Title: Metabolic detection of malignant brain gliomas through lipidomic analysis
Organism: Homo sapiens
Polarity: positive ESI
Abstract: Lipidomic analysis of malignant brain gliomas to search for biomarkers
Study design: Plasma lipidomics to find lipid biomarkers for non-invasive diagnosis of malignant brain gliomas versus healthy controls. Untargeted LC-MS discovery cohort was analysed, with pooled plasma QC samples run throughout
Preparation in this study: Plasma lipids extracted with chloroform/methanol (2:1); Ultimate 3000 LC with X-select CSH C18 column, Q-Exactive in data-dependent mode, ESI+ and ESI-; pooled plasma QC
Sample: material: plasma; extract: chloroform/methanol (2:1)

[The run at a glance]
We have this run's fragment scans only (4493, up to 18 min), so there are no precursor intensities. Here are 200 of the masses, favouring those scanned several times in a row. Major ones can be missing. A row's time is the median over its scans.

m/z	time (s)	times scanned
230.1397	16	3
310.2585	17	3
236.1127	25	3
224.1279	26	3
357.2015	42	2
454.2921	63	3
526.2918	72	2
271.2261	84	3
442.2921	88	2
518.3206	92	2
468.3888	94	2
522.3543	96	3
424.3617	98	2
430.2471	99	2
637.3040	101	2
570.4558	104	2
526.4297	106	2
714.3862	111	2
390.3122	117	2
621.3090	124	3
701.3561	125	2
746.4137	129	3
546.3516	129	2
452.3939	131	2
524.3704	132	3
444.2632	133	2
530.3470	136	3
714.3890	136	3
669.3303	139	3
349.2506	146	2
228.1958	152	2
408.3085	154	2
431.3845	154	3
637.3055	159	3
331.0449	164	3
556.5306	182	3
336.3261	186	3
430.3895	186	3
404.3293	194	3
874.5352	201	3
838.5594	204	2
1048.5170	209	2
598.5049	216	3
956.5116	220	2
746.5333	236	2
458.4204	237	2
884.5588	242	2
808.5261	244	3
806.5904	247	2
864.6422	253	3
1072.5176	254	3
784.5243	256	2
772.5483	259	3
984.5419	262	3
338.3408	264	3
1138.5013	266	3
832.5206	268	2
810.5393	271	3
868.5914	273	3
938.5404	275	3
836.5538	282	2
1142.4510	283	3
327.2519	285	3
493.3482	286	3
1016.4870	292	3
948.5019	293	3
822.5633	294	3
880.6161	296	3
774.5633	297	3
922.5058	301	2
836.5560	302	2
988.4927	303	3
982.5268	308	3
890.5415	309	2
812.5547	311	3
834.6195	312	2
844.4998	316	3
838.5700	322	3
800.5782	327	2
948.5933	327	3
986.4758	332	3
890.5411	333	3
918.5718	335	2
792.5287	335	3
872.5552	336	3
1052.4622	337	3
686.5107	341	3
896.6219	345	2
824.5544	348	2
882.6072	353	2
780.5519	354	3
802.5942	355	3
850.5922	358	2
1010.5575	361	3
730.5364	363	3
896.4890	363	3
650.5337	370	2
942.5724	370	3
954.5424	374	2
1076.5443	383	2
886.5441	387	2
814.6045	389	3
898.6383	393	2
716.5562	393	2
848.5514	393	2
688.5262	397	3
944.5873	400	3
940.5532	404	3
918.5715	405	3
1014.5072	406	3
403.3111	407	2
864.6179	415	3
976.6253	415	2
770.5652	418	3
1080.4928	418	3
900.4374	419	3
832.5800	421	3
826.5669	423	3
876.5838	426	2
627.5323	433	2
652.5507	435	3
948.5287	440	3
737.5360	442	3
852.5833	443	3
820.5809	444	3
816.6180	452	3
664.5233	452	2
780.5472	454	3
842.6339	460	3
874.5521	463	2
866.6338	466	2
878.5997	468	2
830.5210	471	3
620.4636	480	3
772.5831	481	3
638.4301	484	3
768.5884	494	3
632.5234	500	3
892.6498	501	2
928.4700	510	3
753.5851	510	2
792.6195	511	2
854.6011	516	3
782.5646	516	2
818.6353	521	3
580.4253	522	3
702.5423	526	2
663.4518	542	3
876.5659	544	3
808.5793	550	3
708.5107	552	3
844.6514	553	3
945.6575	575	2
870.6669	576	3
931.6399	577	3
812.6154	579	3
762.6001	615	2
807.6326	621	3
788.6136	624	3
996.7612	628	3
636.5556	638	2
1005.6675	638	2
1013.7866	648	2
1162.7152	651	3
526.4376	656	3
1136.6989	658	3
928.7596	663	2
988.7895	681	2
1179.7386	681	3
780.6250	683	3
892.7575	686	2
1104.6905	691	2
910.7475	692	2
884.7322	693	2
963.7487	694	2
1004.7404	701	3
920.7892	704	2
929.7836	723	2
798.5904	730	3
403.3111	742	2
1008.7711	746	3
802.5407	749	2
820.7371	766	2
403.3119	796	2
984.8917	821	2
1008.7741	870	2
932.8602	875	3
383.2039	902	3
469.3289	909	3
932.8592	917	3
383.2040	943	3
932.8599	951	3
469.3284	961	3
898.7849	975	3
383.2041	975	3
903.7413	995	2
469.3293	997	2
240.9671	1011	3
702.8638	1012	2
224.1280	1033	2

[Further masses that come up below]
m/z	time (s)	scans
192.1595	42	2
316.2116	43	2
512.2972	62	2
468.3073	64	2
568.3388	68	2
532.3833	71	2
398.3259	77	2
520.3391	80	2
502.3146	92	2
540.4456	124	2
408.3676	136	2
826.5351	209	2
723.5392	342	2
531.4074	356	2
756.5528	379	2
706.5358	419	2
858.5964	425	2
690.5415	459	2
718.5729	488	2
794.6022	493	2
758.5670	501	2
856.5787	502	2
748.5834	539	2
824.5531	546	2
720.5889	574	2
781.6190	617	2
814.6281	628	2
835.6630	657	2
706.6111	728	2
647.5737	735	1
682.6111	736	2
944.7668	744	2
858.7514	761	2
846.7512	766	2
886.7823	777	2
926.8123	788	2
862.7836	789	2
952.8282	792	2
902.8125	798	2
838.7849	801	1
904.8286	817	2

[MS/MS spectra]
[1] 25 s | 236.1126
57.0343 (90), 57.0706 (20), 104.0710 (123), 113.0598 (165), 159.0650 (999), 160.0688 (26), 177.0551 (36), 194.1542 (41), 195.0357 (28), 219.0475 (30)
[M+NH4]+ of C9H14O6; probably triacetin, CC(=O)OCC(COC(C)=O)OC(C)=O or a near isomer.
Possible structures for C9H14O6 [M+NH4]+ (probability):
- triacetin, CC(=O)OCC(COC(C)=O)OC(C)=O 0.42
- 1,1-diacetyloxypropan-2-yl acetate, CC(=O)OC(C)C(OC(C)=O)OC(C)=O 0.04
- not listed 0.54
Assigned peaks:
- 57.0343: C3H5O+
- 113.0598: C6H9O2+
- 159.0650: C7H11O4+

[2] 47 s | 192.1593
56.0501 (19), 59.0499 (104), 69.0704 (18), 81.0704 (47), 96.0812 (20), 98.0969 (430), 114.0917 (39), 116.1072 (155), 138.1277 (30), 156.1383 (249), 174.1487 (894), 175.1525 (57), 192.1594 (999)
Neutral formula C9H21NO3 ([M+H]+); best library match Triisopropanolamine, SMILES CC(O)CN(CC(C)O)CC(C)O.
Assigned peaks:
- 59.0499: C3H7O+
- 81.0704: C6H9+
- 96.0812: C6H10N+
- 98.0969: C6H12N+
- 114.0917: C6H12NO+
- 116.1072: C6H14NO+
- 138.1277: C9H16N+
- 156.1383: C9H18NO+
- 174.1487: C9H20NO2+
- 192.1594: precursor

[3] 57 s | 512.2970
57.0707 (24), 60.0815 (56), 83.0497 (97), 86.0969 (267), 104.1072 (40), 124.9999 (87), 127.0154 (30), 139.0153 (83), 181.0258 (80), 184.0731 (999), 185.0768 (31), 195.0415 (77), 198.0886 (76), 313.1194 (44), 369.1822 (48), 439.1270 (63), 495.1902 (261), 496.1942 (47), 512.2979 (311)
Tentatively the lipid LPC 15:1;O2 or its isomer PC O-15:1;O2 (C23H46NO9P, [M+H]+).
Assigned peaks:
- 60.0815: C3H10N+
- 83.0497: C5H7O+
- 86.0969: C5H12N+
- 104.1072: C5H14NO+
- 124.9999: C2H6O4P+
- 139.0153: C3H8O4P+
- 181.0258: C5H10O5P+
- 184.0731: C5H15NO4P+
- 195.0415: C6H12O5P+
- 198.0886: C6H17NO4P+
- 512.2979: precursor

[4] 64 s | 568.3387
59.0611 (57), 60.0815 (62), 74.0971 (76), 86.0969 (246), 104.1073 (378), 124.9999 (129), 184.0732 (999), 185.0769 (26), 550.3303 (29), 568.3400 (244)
[M+H]+ of LPC 22:6, C30H50NO7P (rule-based lipid annotation).
Assigned peaks:
- 60.0815: C3H10N+
- 74.0971: C4H12N+
- 86.0969: C5H12N+
- 104.1073: C5H14NO+
- 124.9999: C2H6O4P+
- 184.0732: C5H15NO4P+
- 568.3400: precursor

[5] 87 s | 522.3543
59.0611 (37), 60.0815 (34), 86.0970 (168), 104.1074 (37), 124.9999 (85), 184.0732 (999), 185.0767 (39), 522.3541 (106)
Level 3: LPC 18:1 | C26H52NO7P | [M+H]+. Double-bond position and branching are not determined.
Assigned peaks:
- 86.0970: C5H12N+
- 124.9999: C2H6O4P+
- 184.0732: C5H15NO4P+
- 522.3541: precursor

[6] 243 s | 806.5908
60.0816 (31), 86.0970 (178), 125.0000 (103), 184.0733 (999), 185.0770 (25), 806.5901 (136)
Tentatively the lipid PC 35:1;O2 (C43H84NO10P, [M+H]+).
Assigned peaks:
- 86.0970: C5H12N+
- 125.0000: C2H6O4P+
- 184.0733: C5H15NO4P+
- 806.5901: precursor

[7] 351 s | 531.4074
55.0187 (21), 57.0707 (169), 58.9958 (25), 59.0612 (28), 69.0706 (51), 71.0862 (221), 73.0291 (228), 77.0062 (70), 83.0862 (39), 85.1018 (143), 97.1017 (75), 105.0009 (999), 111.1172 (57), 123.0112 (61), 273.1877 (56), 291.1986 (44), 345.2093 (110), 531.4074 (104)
[M+H]+ of C30H58O5S; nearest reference O(CCCCCCC(O)CCCCC)C(=O)CCSCCC(=O)OCCCCCCCCCCCC, or a close isomer. Chain, branch and double-bond positions are not determined.
Assigned peaks:
- 71.0862: C5H11+
- 73.0291: C3H5O2+
- 77.0062: C2H5OS+
- 83.0862: C6H11+
- 85.1018: C6H13+
- 97.1017: C7H13+
- 105.0009: C3H5O2S+
- 111.1172: C8H15+
- 123.0112: C3H7O3S+
- 273.1877: C15H29O2S+
- 291.1986: C15H31O3S+
- 345.2093: C18H33O4S+
- 531.4074: precursor

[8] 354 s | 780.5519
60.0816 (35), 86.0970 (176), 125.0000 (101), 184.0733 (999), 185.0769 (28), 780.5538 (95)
PC 36:5, C44H78NO8P, [M+H]+; phosphatidylcholine by its class-specific fragments.
Assigned peaks:
- 86.0970: C5H12N+
- 125.0000: C2H6O4P+
- 184.0733: C5H15NO4P+
- 780.5538: precursor

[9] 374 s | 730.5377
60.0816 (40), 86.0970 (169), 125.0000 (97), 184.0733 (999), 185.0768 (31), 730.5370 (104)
Level 3: PC 32:2 | C40H76NO8P | [M+H]+.
Assigned peaks:
- 60.0816: C3H10N+
- 86.0970: C5H12N+
- 125.0000: C2H6O4P+
- 184.0733: C5H15NO4P+
- 730.5370: precursor

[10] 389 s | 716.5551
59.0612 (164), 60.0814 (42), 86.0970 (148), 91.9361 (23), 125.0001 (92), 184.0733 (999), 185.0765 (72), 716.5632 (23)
[M+H]+ of PC O-32:2, C40H78NO7P (rule-based lipid annotation).
Assigned peaks:
- 60.0814: C3H10N+
- 86.0970: C5H12N+
- 125.0001: C2H6O4P+
- 184.0733: C5H15NO4P+
- 716.5632: precursor

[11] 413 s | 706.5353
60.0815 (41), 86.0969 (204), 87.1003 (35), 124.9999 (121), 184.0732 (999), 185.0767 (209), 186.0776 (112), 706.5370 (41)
PC 30:0, C38H76NO8P, [M+H]+; phosphatidylcholine by its class-specific fragments.
Assigned peaks:
- 60.0815: C3H10N+
- 86.0969: C5H12N+
- 124.9999: C2H6O4P+
- 184.0732: C5H15NO4P+
- 706.5370: precursor

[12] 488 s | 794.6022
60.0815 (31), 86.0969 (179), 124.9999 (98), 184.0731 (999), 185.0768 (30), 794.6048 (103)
Level 3: PC O-38:5 | C46H84NO7P | [M+H]+.
Assigned peaks:
- 86.0969: C5H12N+
- 124.9999: C2H6O4P+
- 184.0731: C5H15NO4P+
- 794.6048: precursor

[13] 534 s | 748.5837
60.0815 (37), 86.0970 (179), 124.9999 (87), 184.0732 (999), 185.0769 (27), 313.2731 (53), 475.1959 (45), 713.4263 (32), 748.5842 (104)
Level 3: PC 33:0 | C41H82NO8P | [M+H]+.
Assigned peaks:
- 86.0970: C5H12N+
- 124.9999: C2H6O4P+
- 184.0732: C5H15NO4P+
- 313.2731: C19H37O3+
- 748.5842: precursor

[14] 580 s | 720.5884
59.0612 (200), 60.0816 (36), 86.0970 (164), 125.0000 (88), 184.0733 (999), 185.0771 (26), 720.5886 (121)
Level 3: PC O-32:0 | C40H82NO7P | [M+H]+.
Assigned peaks:
- 86.0970: C5H12N+
- 125.0000: C2H6O4P+
- 184.0733: C5H15NO4P+
- 720.5886: precursor

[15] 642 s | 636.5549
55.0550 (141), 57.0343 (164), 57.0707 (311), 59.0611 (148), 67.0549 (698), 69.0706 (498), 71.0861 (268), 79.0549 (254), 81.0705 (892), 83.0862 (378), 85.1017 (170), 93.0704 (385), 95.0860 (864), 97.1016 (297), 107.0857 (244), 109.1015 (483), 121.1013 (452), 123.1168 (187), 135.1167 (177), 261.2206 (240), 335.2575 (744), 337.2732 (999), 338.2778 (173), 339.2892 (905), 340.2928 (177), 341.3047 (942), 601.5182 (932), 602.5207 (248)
diacylglycerol; DG 36:3; C39H70O5; [M+NH4]+.
Assigned peaks:
- 55.0550: C4H7+
- 57.0343: C3H5O+
- 57.0707: C4H9+
- 67.0549: C5H7+
- 69.0706: C5H9+
- 71.0861: C5H11+
- 79.0549: C6H7+
- 81.0705: C6H9+
- 83.0862: C6H11+
- 85.1017: C6H13+
- 93.0704: C7H9+
- 95.0860: C7H11+
- 97.1016: C7H13+
- 107.0857: C8H11+
- 109.1015: C8H13+
- 121.1013: C9H13+
- 123.1168: C9H15+
- 135.1167: C10H15+
- 261.2206: C18H29O+
- 335.2575: C21H35O3+
- 337.2732: C21H37O3+
- 339.2892: C21H39O3+
- 341.3047: C21H41O3+
- 601.5182: C39H69O4+

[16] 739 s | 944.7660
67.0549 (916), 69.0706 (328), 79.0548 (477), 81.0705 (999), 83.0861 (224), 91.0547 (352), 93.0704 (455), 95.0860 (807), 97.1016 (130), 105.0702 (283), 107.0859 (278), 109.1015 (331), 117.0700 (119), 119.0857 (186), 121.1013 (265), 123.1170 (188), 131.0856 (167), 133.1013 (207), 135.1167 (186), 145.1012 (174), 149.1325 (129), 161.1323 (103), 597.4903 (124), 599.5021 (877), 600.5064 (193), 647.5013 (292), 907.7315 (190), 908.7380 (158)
triacylglycerol; TG 58:10; C61H98O6; [M+NH4]+. Only the total of carbons and double bonds is known.
Assigned peaks:
- 67.0549: C5H7+
- 69.0706: C5H9+
- 79.0548: C6H7+
- 81.0705: C6H9+
- 83.0861: C6H11+
- 91.0547: C7H7+
- 93.0704: C7H9+
- 95.0860: C7H11+
- 97.1016: C7H13+
- 105.0702: C8H9+
- 107.0859: C8H11+
- 109.1015: C8H13+
- 117.0700: C9H9+
- 119.0857: C9H11+
- 121.1013: C9H13+
- 123.1170: C9H15+
- 131.0856: C10H11+
- 133.1013: C10H13+
- 135.1167: C10H15+
- 145.1012: C11H13+
- 149.1325: C11H17+
- 161.1323: C12H17+
- 597.4903: C39H65O4+
- 599.5021: C39H67O4+

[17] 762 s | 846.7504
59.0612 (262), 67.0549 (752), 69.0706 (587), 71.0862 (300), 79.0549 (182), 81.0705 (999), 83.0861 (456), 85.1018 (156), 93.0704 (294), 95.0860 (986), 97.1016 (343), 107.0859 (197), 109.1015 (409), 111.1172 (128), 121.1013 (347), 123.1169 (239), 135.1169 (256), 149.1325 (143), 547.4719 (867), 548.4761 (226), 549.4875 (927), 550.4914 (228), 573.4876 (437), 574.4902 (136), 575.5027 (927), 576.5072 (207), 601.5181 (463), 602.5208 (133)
Level 3: TG 50:3 | C53H96O6 | [M+NH4]+.
Assigned peaks:
- 67.0549: C5H7+
- 69.0706: C5H9+
- 71.0862: C5H11+
- 79.0549: C6H7+
- 81.0705: C6H9+
- 83.0861: C6H11+
- 85.1018: C6H13+
- 93.0704: C7H9+
- 95.0860: C7H11+
- 97.1016: C7H13+
- 107.0859: C8H11+
- 109.1015: C8H13+
- 111.1172: C8H15+
- 121.1013: C9H13+
- 123.1169: C9H15+
- 135.1169: C10H15+
- 149.1325: C11H17+
- 547.4719: C35H63O4+
- 549.4875: C35H65O4+
- 573.4876: C37H65O4+
- 575.5027: C37H67O4+
- 601.5181: C39H69O4+

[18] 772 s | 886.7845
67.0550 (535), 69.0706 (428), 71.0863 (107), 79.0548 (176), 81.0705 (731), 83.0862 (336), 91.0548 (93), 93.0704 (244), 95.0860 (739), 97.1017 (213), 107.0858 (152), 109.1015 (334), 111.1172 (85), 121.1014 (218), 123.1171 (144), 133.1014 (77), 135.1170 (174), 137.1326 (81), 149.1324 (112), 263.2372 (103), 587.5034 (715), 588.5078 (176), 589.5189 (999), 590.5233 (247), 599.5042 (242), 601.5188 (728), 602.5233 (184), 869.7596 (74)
triacylglycerol; TG 53:4; C56H100O6; [M+NH4]+. Only the total of carbons and double bonds is known.
Assigned peaks:
- 67.0550: C5H7+
- 69.0706: C5H9+
- 71.0863: C5H11+
- 79.0548: C6H7+
- 81.0705: C6H9+
- 83.0862: C6H11+
- 91.0548: C7H7+
- 93.0704: C7H9+
- 95.0860: C7H11+
- 97.1017: C7H13+
- 107.0858: C8H11+
- 109.1015: C8H13+
- 111.1172: C8H15+
- 121.1014: C9H13+
- 123.1171: C9H15+
- 133.1014: C10H13+
- 135.1170: C10H15+
- 137.1326: C10H17+
- 149.1324: C11H17+
- 263.2372: C18H31O+
- 587.5034: C38H67O4+
- 589.5189: C38H69O4+
- 599.5042: C39H67O4+
- 601.5188: C39H69O4+
- 869.7596: C56H101O6+

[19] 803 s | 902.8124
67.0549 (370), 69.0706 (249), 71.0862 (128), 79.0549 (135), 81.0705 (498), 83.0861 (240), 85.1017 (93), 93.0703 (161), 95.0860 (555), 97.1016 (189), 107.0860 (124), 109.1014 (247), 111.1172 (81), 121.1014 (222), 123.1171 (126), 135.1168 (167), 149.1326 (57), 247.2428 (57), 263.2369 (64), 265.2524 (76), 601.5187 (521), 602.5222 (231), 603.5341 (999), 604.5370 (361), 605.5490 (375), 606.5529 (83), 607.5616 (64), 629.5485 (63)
Level 3: TG 54:3 | C57H104O6 | [M+NH4]+. Only the total of carbons and double bonds is known.
Assigned peaks:
- 67.0549: C5H7+
- 69.0706: C5H9+
- 71.0862: C5H11+
- 79.0549: C6H7+
- 81.0705: C6H9+
- 83.0861: C6H11+
- 85.1017: C6H13+
- 93.0703: C7H9+
- 95.0860: C7H11+
- 97.1016: C7H13+
- 107.0860: C8H11+
- 109.1014: C8H13+
- 111.1172: C8H15+
- 121.1014: C9H13+
- 123.1171: C9H15+
- 135.1168: C10H15+
- 149.1326: C11H17+
- 247.2428: C18H31+
- 263.2369: C18H31O+
- 265.2524: C18H33O+
- 601.5187: C39H69O4+
- 603.5341: C39H71O4+
- 605.5490: C39H73O4+

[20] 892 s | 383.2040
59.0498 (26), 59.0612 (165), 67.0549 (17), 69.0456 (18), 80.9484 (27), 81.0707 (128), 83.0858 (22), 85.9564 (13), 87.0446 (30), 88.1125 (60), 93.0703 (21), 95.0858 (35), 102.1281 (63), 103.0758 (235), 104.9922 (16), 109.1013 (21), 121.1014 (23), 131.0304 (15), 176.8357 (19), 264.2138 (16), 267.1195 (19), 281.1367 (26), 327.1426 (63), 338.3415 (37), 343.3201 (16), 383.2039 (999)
[M+Na]+ of C18H32O7, probably Tributyl citrate, CCCCOC(=O)CC(O)(CC(=O)OCCCC)C(=O)OCCCC.
Possible structures for C18H32O7 [M+Na]+ (probability):
- Tributyl citrate, CCCCOC(=O)CC(O)(CC(=O)OCCCC)C(=O)OCCCC 0.70
- not listed 0.30
Assigned peaks:
- 59.0498: C3H7O+
- 67.0549: C5H7+
- 81.0707: C6H9+
- 83.0858: C6H11+
- 87.0446: C4H7O2+
- 93.0703: C7H9+
- 95.0858: C7H11+
- 103.0758: C5H11O2+
- 109.1013: C8H13+
- 121.1014: C9H13+
- 281.1367: C13H22NaO5+
- 327.1426: C14H24NaO7+
- 383.2039: precursor

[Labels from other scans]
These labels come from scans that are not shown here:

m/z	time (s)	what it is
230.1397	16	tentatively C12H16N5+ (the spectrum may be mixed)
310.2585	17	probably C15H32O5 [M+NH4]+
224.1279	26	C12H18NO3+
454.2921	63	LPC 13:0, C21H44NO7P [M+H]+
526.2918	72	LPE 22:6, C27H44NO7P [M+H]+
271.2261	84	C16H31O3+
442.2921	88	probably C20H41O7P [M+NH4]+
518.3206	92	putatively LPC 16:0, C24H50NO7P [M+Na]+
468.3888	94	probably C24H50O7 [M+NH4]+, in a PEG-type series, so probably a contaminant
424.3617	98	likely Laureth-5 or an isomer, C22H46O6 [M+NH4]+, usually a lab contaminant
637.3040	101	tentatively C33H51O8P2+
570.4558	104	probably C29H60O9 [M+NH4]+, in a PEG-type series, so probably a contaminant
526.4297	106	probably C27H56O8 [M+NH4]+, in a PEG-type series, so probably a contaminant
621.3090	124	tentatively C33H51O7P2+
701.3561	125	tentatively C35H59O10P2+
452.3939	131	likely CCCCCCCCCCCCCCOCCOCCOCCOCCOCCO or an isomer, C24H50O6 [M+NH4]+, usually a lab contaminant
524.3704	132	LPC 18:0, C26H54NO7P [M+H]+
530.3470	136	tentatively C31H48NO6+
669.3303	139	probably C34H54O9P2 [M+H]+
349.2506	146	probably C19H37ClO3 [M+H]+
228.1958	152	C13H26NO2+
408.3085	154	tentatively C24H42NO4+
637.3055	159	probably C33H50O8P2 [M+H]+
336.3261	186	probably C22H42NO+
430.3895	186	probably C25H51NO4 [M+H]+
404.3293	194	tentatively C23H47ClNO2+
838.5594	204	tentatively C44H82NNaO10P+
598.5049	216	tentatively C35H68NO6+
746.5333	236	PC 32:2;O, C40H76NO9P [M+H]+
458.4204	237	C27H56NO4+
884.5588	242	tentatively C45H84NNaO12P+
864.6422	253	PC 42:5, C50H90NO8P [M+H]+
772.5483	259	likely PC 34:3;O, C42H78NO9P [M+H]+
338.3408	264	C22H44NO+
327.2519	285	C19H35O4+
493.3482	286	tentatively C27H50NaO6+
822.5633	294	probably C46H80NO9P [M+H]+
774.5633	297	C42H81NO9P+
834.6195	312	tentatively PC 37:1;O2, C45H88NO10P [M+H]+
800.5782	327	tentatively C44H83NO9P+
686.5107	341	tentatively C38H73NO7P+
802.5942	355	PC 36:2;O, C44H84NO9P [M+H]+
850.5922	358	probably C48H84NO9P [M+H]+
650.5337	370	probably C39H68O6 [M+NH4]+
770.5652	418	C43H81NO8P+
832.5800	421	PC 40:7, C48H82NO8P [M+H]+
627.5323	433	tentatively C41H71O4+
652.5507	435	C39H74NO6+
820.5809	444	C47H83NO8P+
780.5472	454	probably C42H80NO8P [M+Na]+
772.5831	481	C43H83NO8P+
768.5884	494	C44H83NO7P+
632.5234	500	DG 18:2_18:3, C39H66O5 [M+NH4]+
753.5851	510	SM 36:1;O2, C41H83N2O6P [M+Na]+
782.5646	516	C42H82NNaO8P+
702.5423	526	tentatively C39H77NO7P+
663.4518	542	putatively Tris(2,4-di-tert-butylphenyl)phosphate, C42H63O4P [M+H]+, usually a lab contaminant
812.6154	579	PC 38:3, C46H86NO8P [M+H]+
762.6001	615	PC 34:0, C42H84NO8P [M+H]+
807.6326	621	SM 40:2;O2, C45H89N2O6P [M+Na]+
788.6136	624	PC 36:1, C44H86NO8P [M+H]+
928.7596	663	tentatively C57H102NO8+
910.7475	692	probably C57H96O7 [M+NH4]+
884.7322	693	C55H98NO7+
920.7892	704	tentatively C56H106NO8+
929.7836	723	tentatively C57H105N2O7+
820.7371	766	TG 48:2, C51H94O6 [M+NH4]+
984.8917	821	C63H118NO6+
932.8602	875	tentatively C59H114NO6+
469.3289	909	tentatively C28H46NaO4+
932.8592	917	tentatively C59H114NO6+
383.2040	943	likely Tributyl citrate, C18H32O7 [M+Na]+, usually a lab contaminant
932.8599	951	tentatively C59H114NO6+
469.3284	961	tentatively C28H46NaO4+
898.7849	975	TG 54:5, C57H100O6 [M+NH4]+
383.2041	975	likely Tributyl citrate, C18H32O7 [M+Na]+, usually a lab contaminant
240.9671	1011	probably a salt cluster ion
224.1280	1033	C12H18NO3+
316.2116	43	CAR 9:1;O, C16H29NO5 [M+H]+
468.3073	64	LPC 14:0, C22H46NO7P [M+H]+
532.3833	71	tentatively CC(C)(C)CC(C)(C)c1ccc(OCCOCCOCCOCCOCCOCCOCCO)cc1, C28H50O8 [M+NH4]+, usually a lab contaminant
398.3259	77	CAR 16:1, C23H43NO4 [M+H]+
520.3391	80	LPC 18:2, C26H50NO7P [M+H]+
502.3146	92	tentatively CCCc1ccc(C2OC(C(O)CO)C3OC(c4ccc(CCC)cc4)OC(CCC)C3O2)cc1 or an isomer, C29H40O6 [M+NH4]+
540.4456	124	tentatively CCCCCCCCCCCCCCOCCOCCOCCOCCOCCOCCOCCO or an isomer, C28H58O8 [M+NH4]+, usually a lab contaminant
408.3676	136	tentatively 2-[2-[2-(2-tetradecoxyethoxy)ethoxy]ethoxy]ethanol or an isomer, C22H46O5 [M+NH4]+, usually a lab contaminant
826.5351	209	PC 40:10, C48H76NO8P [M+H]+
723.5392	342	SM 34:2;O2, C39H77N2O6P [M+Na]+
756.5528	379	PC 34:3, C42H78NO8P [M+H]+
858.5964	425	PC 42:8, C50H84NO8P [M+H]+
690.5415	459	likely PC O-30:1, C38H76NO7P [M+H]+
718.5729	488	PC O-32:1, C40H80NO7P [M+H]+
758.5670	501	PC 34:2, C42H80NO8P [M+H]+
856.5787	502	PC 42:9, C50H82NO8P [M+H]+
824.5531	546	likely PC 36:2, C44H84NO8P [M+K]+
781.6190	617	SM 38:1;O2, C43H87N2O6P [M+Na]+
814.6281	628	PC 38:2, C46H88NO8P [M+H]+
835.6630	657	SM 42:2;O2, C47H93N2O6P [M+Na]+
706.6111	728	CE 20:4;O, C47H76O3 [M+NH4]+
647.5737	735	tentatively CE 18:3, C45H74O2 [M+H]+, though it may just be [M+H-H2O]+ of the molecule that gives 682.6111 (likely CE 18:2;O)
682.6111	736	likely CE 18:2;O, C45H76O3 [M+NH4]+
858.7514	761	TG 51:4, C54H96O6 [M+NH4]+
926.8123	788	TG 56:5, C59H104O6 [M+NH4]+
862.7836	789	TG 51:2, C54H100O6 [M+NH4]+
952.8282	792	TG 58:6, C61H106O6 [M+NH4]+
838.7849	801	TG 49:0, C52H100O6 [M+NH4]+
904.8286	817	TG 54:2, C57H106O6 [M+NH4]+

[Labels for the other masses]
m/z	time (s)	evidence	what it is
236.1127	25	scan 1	likely triacetin or an isomer, C9H14O6 [M+NH4]+
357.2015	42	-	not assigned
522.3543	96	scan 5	LPC 18:1, C26H52NO7P [M+H]+
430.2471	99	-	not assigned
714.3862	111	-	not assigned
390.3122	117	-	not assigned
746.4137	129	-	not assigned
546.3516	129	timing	probably [M+Na]+ of the molecule that gives 524.3704 (LPC 18:0)
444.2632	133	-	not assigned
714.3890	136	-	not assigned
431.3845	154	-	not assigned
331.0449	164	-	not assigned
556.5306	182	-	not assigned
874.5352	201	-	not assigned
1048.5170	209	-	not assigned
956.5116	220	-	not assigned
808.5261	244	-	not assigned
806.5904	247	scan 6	tentatively PC 35:1;O2, C43H84NO10P [M+H]+
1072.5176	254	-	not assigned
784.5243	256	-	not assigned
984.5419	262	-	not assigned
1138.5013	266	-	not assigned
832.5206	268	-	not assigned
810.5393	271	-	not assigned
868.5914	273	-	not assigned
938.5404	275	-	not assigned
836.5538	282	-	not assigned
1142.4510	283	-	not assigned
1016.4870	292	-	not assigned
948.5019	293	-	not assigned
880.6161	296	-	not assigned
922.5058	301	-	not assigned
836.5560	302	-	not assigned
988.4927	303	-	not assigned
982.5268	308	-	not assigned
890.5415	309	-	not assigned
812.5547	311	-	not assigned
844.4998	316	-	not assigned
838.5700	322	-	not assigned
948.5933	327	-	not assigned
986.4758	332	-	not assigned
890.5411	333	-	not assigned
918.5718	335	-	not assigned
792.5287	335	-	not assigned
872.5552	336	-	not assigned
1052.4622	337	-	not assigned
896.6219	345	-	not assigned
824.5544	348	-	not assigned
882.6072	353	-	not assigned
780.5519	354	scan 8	PC 36:5, C44H78NO8P [M+H]+
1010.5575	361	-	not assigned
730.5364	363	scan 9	PC 32:2, C40H76NO8P [M+H]+
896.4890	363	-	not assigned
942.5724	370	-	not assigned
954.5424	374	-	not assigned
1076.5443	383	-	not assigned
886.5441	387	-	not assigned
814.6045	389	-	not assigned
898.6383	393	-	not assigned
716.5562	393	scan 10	PC O-32:2, C40H78NO7P [M+H]+
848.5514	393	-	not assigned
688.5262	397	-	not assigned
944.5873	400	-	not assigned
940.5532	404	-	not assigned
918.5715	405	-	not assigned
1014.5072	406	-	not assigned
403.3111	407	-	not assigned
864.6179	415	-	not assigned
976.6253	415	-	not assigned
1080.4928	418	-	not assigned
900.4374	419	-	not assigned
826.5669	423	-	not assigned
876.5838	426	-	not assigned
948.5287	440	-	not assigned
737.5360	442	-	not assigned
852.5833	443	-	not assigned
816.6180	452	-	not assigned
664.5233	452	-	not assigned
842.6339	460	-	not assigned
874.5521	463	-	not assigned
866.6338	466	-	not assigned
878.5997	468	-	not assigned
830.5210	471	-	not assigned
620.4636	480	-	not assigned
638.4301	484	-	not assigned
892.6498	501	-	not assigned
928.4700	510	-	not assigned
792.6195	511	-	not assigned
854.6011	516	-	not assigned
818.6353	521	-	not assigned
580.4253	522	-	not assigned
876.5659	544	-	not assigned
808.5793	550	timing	probably [M+Na]+ of the molecule that gives 824.5531 (likely PC 36:2)
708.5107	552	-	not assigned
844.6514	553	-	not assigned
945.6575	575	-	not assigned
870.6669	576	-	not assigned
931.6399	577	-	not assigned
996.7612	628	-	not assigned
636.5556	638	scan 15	DG 36:3, C39H70O5 [M+NH4]+
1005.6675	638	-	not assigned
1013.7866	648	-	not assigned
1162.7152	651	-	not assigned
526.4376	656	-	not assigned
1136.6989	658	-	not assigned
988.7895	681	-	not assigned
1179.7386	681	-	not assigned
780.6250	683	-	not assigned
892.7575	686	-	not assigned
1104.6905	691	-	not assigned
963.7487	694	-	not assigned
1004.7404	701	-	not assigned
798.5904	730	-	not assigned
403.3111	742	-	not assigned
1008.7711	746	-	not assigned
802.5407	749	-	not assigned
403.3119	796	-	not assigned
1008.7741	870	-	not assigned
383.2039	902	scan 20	likely Tributyl citrate, C18H32O7 [M+Na]+, usually a lab contaminant
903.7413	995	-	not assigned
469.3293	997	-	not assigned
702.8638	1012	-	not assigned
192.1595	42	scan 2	putatively Triisopropanolamine, C9H21NO3 [M+H]+, usually a lab contaminant
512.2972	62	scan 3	tentatively LPC 15:1;O2 or its isomer PC O-15:1;O2, C23H46NO9P [M+H]+
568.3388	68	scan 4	LPC 22:6, C30H50NO7P [M+H]+
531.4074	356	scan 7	tentatively CCCCCCCCCCCCOC(=O)CCSCCC(=O)OCCCCCCC(O)CCCCC or an isomer, C30H58O5S [M+H]+, usually a lab contaminant
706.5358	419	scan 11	PC 30:0, C38H76NO8P [M+H]+
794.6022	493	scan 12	PC O-38:5, C46H84NO7P [M+H]+
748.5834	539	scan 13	PC 33:0, C41H82NO8P [M+H]+
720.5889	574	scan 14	PC O-32:0, C40H82NO7P [M+H]+
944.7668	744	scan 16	TG 58:10, C61H98O6 [M+NH4]+
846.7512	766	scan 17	TG 50:3, C53H96O6 [M+NH4]+
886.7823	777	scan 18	TG 53:4, C56H100O6 [M+NH4]+
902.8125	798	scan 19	TG 54:3, C57H104O6 [M+NH4]+

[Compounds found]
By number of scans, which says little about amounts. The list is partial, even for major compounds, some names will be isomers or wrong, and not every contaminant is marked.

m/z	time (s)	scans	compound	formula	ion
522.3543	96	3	LPC 18:1	C26H52NO7P	[M+H]+
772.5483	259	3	likely PC 34:3;O	C42H78NO9P	[M+H]+
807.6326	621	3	SM 40:2;O2	C45H89N2O6P	[M+Na]+
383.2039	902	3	likely Tributyl citrate, usually a lab contaminant	C18H32O7	[M+Na]+
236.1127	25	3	likely triacetin or an isomer	C9H14O6	[M+NH4]+
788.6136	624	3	PC 36:1	C44H86NO8P	[M+H]+
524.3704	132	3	LPC 18:0	C26H54NO7P	[M+H]+
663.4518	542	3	putatively Tris(2,4-di-tert-butylphenyl)phosphate, usually a lab contaminant	C42H63O4P	[M+H]+
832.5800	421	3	PC 40:7	C48H82NO8P	[M+H]+
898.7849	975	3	TG 54:5	C57H100O6	[M+NH4]+
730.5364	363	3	PC 32:2	C40H76NO8P	[M+H]+
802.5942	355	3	PC 36:2;O	C44H84NO9P	[M+H]+
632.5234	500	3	DG 18:2_18:3	C39H66O5	[M+NH4]+
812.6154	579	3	PC 38:3	C46H86NO8P	[M+H]+
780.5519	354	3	PC 36:5	C44H78NO8P	[M+H]+
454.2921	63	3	LPC 13:0	C21H44NO7P	[M+H]+
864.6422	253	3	PC 42:5	C50H90NO8P	[M+H]+
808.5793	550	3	likely PC 36:2	C44H84NO8P	probably [M+Na]+
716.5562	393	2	PC O-32:2	C40H78NO7P	[M+H]+
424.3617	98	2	likely Laureth-5 or an isomer, usually a lab contaminant	C22H46O6	[M+NH4]+
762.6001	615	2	PC 34:0	C42H84NO8P	[M+H]+
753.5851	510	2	SM 36:1;O2	C41H83N2O6P	[M+Na]+
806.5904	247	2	tentatively PC 35:1;O2	C43H84NO10P	[M+H]+
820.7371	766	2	TG 48:2	C51H94O6	[M+NH4]+
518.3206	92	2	putatively LPC 16:0	C24H50NO7P	[M+Na]+
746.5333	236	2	PC 32:2;O	C40H76NO9P	[M+H]+
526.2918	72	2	LPE 22:6	C27H44NO7P	[M+H]+
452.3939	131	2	likely CCCCCCCCCCCCCCOCCOCCOCCOCCOCCO or an isomer, usually a lab contaminant	C24H50O6	[M+NH4]+
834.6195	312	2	tentatively PC 37:1;O2	C45H88NO10P	[M+H]+
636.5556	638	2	DG 36:3	C39H70O5	[M+NH4]+
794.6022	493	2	PC O-38:5	C46H84NO7P	[M+H]+
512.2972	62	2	tentatively LPC 15:1;O2 or its isomer PC O-15:1;O2	C23H46NO9P	[M+H]+
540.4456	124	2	tentatively CCCCCCCCCCCCCCOCCOCCOCCOCCOCCOCCOCCO or an isomer, usually a lab contaminant	C28H58O8	[M+NH4]+
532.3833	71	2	tentatively CC(C)(C)CC(C)(C)c1ccc(OCCOCCOCCOCCOCCOCCOCCO)cc1, usually a lab contaminant	C28H50O8	[M+NH4]+
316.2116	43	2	CAR 9:1;O	C16H29NO5	[M+H]+
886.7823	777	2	TG 53:4	C56H100O6	[M+NH4]+
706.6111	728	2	CE 20:4;O	C47H76O3	[M+NH4]+
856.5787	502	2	PC 42:9	C50H82NO8P	[M+H]+
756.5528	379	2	PC 34:3	C42H78NO8P	[M+H]+
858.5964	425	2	PC 42:8	C50H84NO8P	[M+H]+
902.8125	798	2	TG 54:3	C57H104O6	[M+NH4]+
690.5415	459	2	likely PC O-30:1	C38H76NO7P	[M+H]+
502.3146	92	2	tentatively CCCc1ccc(C2OC(C(O)CO)C3OC(c4ccc(CCC)cc4)OC(CCC)C3O2)cc1 or an isomer	C29H40O6	[M+NH4]+
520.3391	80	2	LPC 18:2	C26H50NO7P	[M+H]+
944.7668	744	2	TG 58:10	C61H98O6	[M+NH4]+
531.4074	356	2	tentatively CCCCCCCCCCCCOC(=O)CCSCCC(=O)OCCCCCCC(O)CCCCC or an isomer, usually a lab contaminant	C30H58O5S	[M+H]+
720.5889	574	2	PC O-32:0	C40H82NO7P	[M+H]+
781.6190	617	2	SM 38:1;O2	C43H87N2O6P	[M+Na]+
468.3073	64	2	LPC 14:0	C22H46NO7P	[M+H]+
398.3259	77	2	CAR 16:1	C23H43NO4	[M+H]+
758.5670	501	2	PC 34:2	C42H80NO8P	[M+H]+
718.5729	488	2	PC O-32:1	C40H80NO7P	[M+H]+
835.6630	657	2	SM 42:2;O2	C47H93N2O6P	[M+Na]+
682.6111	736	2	likely CE 18:2;O	C45H76O3	[M+NH4]+
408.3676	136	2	tentatively 2-[2-[2-(2-tetradecoxyethoxy)ethoxy]ethoxy]ethanol or an isomer, usually a lab contaminant	C22H46O5	[M+NH4]+
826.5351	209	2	PC 40:10	C48H76NO8P	[M+H]+
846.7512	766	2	TG 50:3	C53H96O6	[M+NH4]+
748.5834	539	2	PC 33:0	C41H82NO8P	[M+H]+
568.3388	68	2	LPC 22:6	C30H50NO7P	[M+H]+
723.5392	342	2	SM 34:2;O2	C39H77N2O6P	[M+Na]+
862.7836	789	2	TG 51:2	C54H100O6	[M+NH4]+
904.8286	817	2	TG 54:2	C57H106O6	[M+NH4]+
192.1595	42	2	putatively Triisopropanolamine, usually a lab contaminant	C9H21NO3	[M+H]+
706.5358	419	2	PC 30:0	C38H76NO8P	[M+H]+
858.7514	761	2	TG 51:4	C54H96O6	[M+NH4]+
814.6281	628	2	PC 38:2	C46H88NO8P	[M+H]+
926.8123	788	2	TG 56:5	C59H104O6	[M+NH4]+
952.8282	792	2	TG 58:6	C61H106O6	[M+NH4]+
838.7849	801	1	TG 49:0	C52H100O6	[M+NH4]+